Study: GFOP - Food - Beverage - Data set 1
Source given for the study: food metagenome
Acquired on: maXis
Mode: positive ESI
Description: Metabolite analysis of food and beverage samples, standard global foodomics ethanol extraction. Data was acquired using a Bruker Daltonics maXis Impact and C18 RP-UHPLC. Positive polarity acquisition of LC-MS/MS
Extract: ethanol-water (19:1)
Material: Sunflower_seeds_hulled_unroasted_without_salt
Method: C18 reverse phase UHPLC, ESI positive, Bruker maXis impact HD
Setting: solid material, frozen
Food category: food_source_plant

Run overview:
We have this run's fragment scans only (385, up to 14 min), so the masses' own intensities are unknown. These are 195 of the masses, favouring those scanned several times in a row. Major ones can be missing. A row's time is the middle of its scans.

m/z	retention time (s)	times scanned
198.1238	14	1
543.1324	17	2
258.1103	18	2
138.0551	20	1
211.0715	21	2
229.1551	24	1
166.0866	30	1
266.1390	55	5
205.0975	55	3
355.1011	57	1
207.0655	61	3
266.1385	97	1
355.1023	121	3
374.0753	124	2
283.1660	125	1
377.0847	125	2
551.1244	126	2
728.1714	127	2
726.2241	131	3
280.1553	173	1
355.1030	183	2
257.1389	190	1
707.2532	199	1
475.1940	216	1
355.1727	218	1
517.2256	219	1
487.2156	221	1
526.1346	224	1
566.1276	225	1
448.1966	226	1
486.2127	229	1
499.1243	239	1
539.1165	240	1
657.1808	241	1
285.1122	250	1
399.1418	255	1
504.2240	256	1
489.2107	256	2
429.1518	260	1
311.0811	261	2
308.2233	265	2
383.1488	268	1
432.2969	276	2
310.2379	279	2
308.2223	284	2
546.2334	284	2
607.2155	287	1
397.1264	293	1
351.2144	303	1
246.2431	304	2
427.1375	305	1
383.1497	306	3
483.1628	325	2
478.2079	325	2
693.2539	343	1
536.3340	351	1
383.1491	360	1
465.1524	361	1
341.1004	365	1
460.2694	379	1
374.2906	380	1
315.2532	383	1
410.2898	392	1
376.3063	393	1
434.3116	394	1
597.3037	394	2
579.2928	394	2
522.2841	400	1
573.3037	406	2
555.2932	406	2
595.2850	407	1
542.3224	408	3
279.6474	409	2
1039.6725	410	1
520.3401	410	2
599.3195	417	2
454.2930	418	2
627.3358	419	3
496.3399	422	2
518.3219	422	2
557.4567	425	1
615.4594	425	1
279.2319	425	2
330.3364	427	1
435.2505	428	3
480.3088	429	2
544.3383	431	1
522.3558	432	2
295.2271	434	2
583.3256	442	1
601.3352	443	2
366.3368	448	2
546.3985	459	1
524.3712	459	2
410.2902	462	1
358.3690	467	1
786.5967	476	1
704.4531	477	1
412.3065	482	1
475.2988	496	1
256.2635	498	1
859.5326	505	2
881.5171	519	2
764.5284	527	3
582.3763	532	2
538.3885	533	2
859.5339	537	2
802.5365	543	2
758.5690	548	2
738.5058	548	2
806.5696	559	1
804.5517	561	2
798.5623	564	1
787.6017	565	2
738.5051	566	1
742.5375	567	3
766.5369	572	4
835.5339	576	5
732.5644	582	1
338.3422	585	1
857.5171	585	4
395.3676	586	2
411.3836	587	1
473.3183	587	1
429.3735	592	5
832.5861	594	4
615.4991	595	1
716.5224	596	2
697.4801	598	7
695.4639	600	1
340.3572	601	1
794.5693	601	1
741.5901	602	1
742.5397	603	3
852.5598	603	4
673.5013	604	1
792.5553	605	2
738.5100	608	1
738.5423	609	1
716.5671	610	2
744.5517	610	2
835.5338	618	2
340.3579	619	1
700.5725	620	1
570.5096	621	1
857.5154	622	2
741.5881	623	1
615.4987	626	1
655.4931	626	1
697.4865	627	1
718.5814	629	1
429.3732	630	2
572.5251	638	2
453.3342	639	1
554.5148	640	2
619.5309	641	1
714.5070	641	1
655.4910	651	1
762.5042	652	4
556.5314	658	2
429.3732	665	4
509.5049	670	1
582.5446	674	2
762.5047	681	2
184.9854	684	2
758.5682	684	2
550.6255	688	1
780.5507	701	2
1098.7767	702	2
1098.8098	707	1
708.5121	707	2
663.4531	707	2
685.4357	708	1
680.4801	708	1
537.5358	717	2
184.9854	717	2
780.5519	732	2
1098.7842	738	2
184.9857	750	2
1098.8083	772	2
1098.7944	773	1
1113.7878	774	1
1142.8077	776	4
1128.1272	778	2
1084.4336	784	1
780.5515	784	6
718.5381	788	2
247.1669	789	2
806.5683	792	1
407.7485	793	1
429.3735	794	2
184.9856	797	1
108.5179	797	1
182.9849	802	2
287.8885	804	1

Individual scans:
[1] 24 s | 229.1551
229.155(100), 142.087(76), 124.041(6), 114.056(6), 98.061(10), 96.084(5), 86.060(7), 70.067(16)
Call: [M]+ of C11H21N2O3; best candidate, uncertain: Tmap, CC(C(=O)N1CCCC1C(=O)[O-])[N+](C)(C)C.
Fragment ions:
  86.060 C4H8NO+
  98.061 C5H8NO+
  114.056 C5H8NO2+
  142.087 C7H12NO2+ (C4H9NO lost)
  229.155 precursor
Chance of each structure for C11H20N2O3 [M]+:
  Tmap, CC(C(=O)N1CCCC1C(=O)[O-])[N+](C)(C)C: 0.59
  not listed: 0.41

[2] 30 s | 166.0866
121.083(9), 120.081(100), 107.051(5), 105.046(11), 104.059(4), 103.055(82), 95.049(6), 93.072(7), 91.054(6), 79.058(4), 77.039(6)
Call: C9H11NO2, seen as [M+H]+. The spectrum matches Phenylalanine, NC(Cc1ccccc1)C(=O)O (MSI level 2).
Fragment ions:
  91.054 C7H7+ benzyl/tropylium
  95.049 C6H7O+ (C3H5NO lost)
  103.055 C8H7+ (CH5NO2 lost)
  120.081 C8H10N+ phenylalanine immonium

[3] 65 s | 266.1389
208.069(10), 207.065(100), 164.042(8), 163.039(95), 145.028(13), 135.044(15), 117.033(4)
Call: C14H20NO4, seen as [M]+. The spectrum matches Caffeoylcholine, C[N+](C)(C)CCOC(=O)C=Cc1ccc(O)c(O)c1 (MSI level 2).
Fragment ions:
  117.033 C8H5O+
  135.044 C8H7O2+
  145.028 C9H5O2+
  163.039 C9H7O3+ caffeoyl acylium
  207.065 C11H11O4+ (C3H9N lost)

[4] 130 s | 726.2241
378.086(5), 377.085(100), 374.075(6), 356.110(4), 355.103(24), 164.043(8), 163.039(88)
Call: [2M+NH4]+ of C16H18O9; best candidate, uncertain: Chlorogenic Acid, O=C(C=Cc1ccc(O)c(O)c1)OC1CC(O)(C(=O)O)CC(O)C1O. This ion alone may not settle the call.
Fragment ions:
  163.039 C9H7O3+
  355.103 C16H19O9+

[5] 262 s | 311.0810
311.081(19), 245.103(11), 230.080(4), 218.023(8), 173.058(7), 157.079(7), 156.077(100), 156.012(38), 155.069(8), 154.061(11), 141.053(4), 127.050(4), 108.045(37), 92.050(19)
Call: [M+H]+ of C12H14N4O4S, probably Sulfadimethoxine, COc1cc(NS(=O)(=O)c2ccc(N)cc2)nc(OC)n1.
Fragment ions:
  92.050 C6H6N+
  108.045 C6H6NO+
  154.061 C6H8N3O2+
  156.012 C6H6NO2S+
  156.077 C6H10N3O2+
  218.023 C6H8N3O4S+ (C6H7N lost)
  245.103 C12H13N4O2+ (H2O2S lost)
  311.081 precursor
Chance of each structure for C12H14N4O4S [M+H]+:
  Sulfadimethoxine, COc1cc(NS(=O)(=O)c2ccc(N)cc2)nc(OC)n1: 0.79
  sulphamoprine, COc1cc(OC)nc(NS(=O)(=O)c2ccc(N)cc2)n1: 0.09
  Sulfadoxine, COc1ncnc(NS(=O)(=O)c2ccc(N)cc2)c1OC: 0.05
  not listed: 0.07

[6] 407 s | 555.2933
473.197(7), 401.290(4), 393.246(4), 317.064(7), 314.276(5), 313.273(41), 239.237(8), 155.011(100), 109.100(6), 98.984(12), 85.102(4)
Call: Probably LPI 16:0, C25H49O12P, as [M+H-H2O]+.
Fragment ions:
  85.102 C6H13+
  98.984 H4O4P+
  109.100 C8H13+
  155.011 C3H8O5P+
  239.237 C16H31O+
  313.273 C19H37O3+
  317.064 C9H18O10P+
  401.290 C22H41O6+

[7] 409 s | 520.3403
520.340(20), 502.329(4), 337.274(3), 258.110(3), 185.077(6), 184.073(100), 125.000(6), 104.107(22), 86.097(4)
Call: Level 3: LPC 18:2 | C26H50NO7P | [M+H]+.
Fragment ions:
  104.107 C5H14NO+
  125.000 C2H6O4P+
  184.073 C5H15NO4P+
  502.329 C26H49NO6P+ (H2O lost)
  520.340 precursor

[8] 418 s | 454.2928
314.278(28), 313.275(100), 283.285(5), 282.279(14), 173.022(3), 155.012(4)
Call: lysophosphatidylethanolamine; LPE 16:0; C21H44NO7P; [M+H]+.
Fragment ions:
  282.279 C18H36NO+
  313.275 C19H37O3+

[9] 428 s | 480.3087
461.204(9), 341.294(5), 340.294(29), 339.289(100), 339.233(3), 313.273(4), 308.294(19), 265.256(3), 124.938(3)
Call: [M+H]+ of LPE 18:1, C23H46NO7P (rule-based lipid annotation).
Fragment ions:
  308.294 C20H38NO+
  339.289 C21H39O3+

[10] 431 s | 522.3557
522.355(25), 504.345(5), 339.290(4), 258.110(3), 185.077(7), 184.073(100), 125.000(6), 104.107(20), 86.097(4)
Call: lysophosphatidylcholine; LPC 18:1; C26H52NO7P; [M+H]+.
Fragment ions:
  104.107 C5H14NO+
  125.000 C2H6O4P+
  184.073 C5H15NO4P+
  339.290 C21H39O3+
  504.345 C26H51NO6P+ (H2O lost)
  522.355 precursor

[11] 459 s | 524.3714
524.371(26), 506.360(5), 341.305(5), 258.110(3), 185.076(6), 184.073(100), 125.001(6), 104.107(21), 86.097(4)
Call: [M+H]+ of LPC 18:0, C26H54NO7P (rule-based lipid annotation).
Fragment ions:
  104.107 C5H14NO+
  125.001 C2H6O4P+
  184.073 C5H15NO4P+
  341.305 C21H41O3+
  506.360 C26H53NO6P+ (H2O lost)
  524.371 precursor

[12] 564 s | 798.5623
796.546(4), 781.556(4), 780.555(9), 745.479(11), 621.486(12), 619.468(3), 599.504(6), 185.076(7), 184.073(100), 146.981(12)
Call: Lipid PC 36:4;O (C44H80NO9P, [M+H]+); chains and positions are not fixed.
Fragment ions:
  146.981 C3HNO6+•
  184.073 C5H15NO4P+
  599.504 C39H67O4+
  780.555 C44H79NO8P+ (H2O lost)

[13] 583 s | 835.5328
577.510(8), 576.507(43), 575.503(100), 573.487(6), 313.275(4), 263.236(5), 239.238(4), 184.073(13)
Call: A weak lead: PI 34:2, C43H79O13P, [M+H]+.
Fragment ions:
  239.238 C16H31O+
  263.236 C18H31O+
  573.487 C37H65O4+
  575.503 C37H67O4+

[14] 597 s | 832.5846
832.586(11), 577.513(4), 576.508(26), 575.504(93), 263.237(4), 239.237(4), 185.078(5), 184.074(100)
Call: PC 40:7, C48H82NO8P, [M+H]+; phosphatidylcholine by its class-specific fragments.
Fragment ions:
  184.074 C5H15NO4P+
  263.237 C18H31O+
  575.504 C37H67O4+
  832.586 precursor

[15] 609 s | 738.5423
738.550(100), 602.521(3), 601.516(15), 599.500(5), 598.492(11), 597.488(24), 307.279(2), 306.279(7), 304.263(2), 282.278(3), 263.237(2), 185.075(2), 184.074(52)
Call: ether phosphatidylcholine; PC O-34:5; C42H76NO7P; [M+H]+.
Fragment ions:
  184.074 C5H15NO4P+
  306.279 C20H36NO+
  738.550 precursor

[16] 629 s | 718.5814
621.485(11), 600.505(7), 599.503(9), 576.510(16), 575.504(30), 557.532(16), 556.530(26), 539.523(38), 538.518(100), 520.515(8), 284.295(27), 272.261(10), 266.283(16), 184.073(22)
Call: A weak lead: HexCer 34:0;O3, C40H79NO9, [M+H]+.
Fragment ions:
  284.295 C18H38NO+
  538.518 C34H68NO3+
  556.530 C34H70NO4+
  575.504 C37H67O4+
  576.510 C37H68O4+•
  599.503 C39H67O4+

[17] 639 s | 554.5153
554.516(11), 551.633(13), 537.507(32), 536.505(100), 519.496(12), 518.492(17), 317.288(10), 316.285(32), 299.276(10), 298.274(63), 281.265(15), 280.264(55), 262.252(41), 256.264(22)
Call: A weak lead: Cer 34:1;O3, C34H67NO4, [M+H]+.
Fragment ions:
  256.264 C16H34NO+
  262.252 C18H32N+
  280.264 C18H34NO+
  298.274 C18H36NO2+
  316.285 C18H38NO3+
  518.492 C34H64NO2+ (2 H2O lost)
  536.505 C34H66NO3+ (H2O lost)
  554.516 precursor

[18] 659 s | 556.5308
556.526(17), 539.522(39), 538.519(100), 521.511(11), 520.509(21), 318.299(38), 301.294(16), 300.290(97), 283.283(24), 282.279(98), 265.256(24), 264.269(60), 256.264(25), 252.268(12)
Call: Probably Cer 34:0;O3, C34H69NO4, as [M+H]+.
Fragment ions:
  252.268 C17H34N+
  256.264 C16H34NO+
  264.269 C18H34N+
  282.279 C18H36NO+
  300.290 C18H38NO2+
  520.509 C34H66NO2+ (2 H2O lost)
  538.519 C34H68NO3+ (H2O lost)
  556.526 precursor

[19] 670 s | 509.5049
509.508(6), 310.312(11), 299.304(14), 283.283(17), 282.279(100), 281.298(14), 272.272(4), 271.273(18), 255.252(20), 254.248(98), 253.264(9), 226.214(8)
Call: Tentatively N-[2-(tetradecanoylamino)ethyl]hexadecanamide, CCCCCCCCCCCCCCCC(=O)NCCNC(=O)CCCCCCCCCCCCC or a related isomer (C32H64N2O2, [M+H]+).
Fragment ions:
  253.264 C16H33N2+
  254.248 C16H32NO+
  282.279 C18H36NO+
  310.312 C20H40NO+
  509.508 precursor

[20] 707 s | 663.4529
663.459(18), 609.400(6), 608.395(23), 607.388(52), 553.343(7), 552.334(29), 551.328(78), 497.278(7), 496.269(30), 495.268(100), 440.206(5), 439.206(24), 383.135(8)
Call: Neutral formula C42H63O4P ([M+H]+); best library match Tris(2,4-di-tert-butylphenyl)phosphate, SMILES CC(C)(C)c1ccc(OP(=O)(Oc2ccc(C(C)(C)C)cc2C(C)(C)C)Oc2ccc(C(C)(C)C)cc2C(C)(C)C)c(C(C)(C)C)c1.
Fragment ions:
  495.268 C30H40O4P+
  551.328 C34H48O4P+
  663.459 precursor

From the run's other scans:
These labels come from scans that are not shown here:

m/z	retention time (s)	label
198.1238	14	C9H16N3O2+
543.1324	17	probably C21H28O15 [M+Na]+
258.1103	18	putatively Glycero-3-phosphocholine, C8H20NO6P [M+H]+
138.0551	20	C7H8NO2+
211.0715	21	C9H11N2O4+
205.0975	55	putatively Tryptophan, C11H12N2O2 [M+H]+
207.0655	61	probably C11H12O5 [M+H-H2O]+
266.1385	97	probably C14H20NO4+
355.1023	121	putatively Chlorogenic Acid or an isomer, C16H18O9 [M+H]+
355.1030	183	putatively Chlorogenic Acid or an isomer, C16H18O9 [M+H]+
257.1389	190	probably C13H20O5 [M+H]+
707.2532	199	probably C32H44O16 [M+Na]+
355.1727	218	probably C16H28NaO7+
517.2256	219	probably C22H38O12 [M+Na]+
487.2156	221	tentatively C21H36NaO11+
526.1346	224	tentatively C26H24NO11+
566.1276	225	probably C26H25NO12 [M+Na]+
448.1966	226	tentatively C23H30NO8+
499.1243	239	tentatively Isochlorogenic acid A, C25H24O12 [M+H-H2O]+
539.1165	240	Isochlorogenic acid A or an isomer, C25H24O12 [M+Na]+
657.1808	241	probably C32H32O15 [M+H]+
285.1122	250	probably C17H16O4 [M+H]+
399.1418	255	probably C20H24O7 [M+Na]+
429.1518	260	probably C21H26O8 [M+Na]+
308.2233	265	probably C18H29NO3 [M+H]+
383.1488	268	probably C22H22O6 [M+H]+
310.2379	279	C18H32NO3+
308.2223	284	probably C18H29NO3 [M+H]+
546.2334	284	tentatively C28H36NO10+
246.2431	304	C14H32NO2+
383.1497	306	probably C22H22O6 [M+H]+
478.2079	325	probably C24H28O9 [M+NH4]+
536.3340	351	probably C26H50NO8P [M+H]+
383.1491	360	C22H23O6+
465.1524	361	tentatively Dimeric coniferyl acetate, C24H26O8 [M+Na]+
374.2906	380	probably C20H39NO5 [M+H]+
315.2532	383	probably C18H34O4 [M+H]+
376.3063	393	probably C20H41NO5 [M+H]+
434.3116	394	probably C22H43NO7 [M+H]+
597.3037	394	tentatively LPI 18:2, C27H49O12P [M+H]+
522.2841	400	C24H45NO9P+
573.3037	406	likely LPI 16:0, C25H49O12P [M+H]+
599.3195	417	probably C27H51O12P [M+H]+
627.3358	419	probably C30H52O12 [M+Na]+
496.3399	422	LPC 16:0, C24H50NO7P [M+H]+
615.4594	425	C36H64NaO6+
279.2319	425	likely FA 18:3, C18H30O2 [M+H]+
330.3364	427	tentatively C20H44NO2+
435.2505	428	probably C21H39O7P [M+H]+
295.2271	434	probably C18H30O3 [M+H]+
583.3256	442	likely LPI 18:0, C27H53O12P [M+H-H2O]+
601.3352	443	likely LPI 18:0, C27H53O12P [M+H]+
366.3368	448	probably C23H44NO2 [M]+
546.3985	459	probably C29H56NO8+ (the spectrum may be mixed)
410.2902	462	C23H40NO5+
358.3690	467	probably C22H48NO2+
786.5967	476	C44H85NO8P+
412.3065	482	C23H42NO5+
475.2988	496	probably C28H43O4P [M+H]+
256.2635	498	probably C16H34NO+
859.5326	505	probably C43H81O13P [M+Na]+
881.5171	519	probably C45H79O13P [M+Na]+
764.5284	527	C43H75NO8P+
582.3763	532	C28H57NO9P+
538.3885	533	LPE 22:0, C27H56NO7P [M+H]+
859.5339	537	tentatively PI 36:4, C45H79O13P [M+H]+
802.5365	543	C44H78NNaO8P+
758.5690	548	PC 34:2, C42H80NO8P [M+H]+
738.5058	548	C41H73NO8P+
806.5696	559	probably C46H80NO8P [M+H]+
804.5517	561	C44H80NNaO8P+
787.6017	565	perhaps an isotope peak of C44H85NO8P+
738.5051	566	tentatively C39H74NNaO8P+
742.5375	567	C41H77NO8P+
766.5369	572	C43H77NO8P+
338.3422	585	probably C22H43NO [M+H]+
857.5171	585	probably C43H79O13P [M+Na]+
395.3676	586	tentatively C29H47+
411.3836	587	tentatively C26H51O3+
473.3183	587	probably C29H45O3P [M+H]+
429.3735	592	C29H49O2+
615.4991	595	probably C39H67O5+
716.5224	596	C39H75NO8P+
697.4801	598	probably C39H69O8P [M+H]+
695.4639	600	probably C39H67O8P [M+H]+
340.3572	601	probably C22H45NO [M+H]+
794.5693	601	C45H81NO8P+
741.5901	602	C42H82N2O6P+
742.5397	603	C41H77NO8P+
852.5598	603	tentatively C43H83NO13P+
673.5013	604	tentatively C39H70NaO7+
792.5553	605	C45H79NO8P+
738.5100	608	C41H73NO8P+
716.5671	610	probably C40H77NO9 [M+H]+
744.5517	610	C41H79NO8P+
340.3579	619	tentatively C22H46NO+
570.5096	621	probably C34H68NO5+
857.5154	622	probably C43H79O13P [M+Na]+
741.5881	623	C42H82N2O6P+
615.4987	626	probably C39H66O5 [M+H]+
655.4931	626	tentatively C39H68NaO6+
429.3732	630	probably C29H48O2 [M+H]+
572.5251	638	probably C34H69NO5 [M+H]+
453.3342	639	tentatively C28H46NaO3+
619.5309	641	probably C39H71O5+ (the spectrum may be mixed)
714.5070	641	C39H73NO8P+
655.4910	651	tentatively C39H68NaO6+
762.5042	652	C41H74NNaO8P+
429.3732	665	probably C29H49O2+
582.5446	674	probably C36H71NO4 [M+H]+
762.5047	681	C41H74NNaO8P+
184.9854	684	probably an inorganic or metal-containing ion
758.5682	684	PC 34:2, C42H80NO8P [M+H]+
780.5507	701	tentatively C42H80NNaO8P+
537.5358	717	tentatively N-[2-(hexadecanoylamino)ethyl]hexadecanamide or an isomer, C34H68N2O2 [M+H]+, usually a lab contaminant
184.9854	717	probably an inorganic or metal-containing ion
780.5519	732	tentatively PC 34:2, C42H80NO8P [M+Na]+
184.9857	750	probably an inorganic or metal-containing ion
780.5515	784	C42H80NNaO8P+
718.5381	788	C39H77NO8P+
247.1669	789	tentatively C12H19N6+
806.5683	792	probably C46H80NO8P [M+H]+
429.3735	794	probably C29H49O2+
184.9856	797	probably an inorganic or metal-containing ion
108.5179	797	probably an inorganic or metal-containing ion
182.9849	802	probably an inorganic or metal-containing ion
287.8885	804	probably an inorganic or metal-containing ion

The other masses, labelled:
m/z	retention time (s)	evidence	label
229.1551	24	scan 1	tentatively Tmap, C11H21N2O3 [M]+
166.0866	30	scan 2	putatively Phenylalanine, C9H11NO2 [M+H]+
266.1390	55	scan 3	putatively Caffeoylcholine, C14H20NO4 [M]+
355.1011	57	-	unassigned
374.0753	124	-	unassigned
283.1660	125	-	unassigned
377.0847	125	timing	probably [M+Na]+ of the molecule that gives 355.1023 (putatively Chlorogenic Acid or an isomer)
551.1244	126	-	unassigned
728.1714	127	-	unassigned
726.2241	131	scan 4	tentatively Chlorogenic Acid, C16H18O9 [2M+NH4]+
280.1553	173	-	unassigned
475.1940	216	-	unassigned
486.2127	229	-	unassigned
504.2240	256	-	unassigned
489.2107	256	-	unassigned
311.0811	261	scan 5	likely Sulfadimethoxine, C12H14N4O4S [M+H]+, often an added standard
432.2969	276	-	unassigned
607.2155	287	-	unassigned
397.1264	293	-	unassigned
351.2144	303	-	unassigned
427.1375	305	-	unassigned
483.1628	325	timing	probably [M+Na]+ of the molecule that gives 478.2079 (C24H28O9)
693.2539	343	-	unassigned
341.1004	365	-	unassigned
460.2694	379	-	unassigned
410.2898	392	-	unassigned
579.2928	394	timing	probably [M+H-H2O]+ of the molecule that gives 597.3037 (tentatively LPI 18:2)
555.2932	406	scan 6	likely LPI 16:0, C25H49O12P [M+H-H2O]+
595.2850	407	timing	probably [M+Na]+ of the molecule that gives 573.3037 (likely LPI 16:0)
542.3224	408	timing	probably [M+Na]+ of the molecule that gives 520.3401 (LPC 18:2)
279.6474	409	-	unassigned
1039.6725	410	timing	probably [2M+H]+ of the molecule that gives 520.3401 (LPC 18:2)
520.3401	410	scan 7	LPC 18:2, C26H50NO7P [M+H]+
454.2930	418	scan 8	LPE 16:0, C21H44NO7P [M+H]+
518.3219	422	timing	probably [M+Na]+ of the molecule that gives 496.3399 (LPC 16:0)
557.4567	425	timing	probably [2M+H]+ of the molecule that gives 279.2319 (likely FA 18:3)
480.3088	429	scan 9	LPE 18:1, C23H46NO7P [M+H]+
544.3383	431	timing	probably [M+Na]+ of the molecule that gives 522.3558 (LPC 18:1)
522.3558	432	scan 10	LPC 18:1, C26H52NO7P [M+H]+
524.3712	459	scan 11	LPC 18:0, C26H54NO7P [M+H]+
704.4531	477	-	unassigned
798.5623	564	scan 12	PC 36:4;O, C44H80NO9P [M+H]+
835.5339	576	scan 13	tentatively PI 34:2, C43H79O13P [M+H]+
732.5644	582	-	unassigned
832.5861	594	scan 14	PC 40:7, C48H82NO8P [M+H]+
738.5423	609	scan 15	PC O-34:5, C42H76NO7P [M+H]+
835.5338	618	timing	probably [M+H]+ of the molecule that gives 857.5154 (C43H79O13P)
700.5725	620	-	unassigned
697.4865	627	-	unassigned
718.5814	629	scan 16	tentatively HexCer 34:0;O3, C40H79NO9 [M+H]+
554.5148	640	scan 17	tentatively Cer 34:1;O3, C34H67NO4 [M+H]+
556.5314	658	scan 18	likely Cer 34:0;O3, C34H69NO4 [M+H]+
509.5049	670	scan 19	tentatively N-[2-(tetradecanoylamino)ethyl]hexadecanamide or an isomer, C32H64N2O2 [M+H]+, usually a lab contaminant
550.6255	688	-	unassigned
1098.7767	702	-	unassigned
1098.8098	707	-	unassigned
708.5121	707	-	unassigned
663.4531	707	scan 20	putatively Tris(2,4-di-tert-butylphenyl)phosphate, C42H63O4P [M+H]+, usually a lab contaminant
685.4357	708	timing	probably [M+Na]+ of the molecule that gives 663.4531 (putatively Tris(2,4-di-tert-butylphenyl)phosphate), usually a lab contaminant
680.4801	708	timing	probably [M+NH4]+ of the molecule that gives 663.4531 (putatively Tris(2,4-di-tert-butylphenyl)phosphate), usually a lab contaminant
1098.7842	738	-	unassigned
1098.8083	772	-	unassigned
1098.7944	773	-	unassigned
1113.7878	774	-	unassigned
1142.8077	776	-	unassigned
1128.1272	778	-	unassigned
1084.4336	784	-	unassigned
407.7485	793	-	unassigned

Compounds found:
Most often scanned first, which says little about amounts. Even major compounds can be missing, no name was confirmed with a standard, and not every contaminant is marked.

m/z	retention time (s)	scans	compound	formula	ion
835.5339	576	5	tentatively PI 34:2	C43H79O13P	[M+H]+
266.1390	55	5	putatively Caffeoylcholine	C14H20NO4	[M]+
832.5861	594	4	PC 40:7	C48H82NO8P	[M+H]+
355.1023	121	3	putatively Chlorogenic Acid or an isomer	C16H18O9	[M+H]+
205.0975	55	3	putatively Tryptophan	C11H12N2O2	[M+H]+
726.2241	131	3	tentatively Chlorogenic Acid	C16H18O9	[2M+NH4]+
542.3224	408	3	LPC 18:2	C26H50NO7P	probably [M+Na]+
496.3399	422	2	LPC 16:0	C24H50NO7P	[M+H]+
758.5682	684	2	PC 34:2	C42H80NO8P	[M+H]+
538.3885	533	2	LPE 22:0	C27H56NO7P	[M+H]+
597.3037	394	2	tentatively LPI 18:2	C27H49O12P	[M+H]+
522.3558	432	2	LPC 18:1	C26H52NO7P	[M+H]+
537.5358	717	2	tentatively N-[2-(hexadecanoylamino)ethyl]hexadecanamide or an isomer, usually a lab contaminant	C34H68N2O2	[M+H]+
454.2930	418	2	LPE 16:0	C21H44NO7P	[M+H]+
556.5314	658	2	likely Cer 34:0;O3	C34H69NO4	[M+H]+
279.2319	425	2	likely FA 18:3	C18H30O2	[M+H]+
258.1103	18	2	putatively Glycero-3-phosphocholine	C8H20NO6P	[M+H]+
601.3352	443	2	likely LPI 18:0	C27H53O12P	[M+H]+
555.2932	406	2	likely LPI 16:0	C25H49O12P	[M+H-H2O]+
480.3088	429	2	LPE 18:1	C23H46NO7P	[M+H]+
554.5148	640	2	tentatively Cer 34:1;O3	C34H67NO4	[M+H]+
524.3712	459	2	LPC 18:0	C26H54NO7P	[M+H]+
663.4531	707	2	putatively Tris(2,4-di-tert-butylphenyl)phosphate, usually a lab contaminant	C42H63O4P	[M+H]+
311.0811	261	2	likely Sulfadimethoxine, often an added standard	C12H14N4O4S	[M+H]+
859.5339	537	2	tentatively PI 36:4	C45H79O13P	[M+H]+
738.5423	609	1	PC O-34:5	C42H76NO7P	[M+H]+
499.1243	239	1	tentatively Isochlorogenic acid A	C25H24O12	[M+H-H2O]+
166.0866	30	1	putatively Phenylalanine	C9H11NO2	[M+H]+
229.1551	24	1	tentatively Tmap	C11H21N2O3	[M]+
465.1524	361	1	tentatively Dimeric coniferyl acetate	C24H26O8	[M+Na]+
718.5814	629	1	tentatively HexCer 34:0;O3	C40H79NO9	[M+H]+
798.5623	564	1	PC 36:4;O	C44H80NO9P	[M+H]+
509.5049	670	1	tentatively N-[2-(tetradecanoylamino)ethyl]hexadecanamide or an isomer, usually a lab contaminant	C32H64N2O2	[M+H]+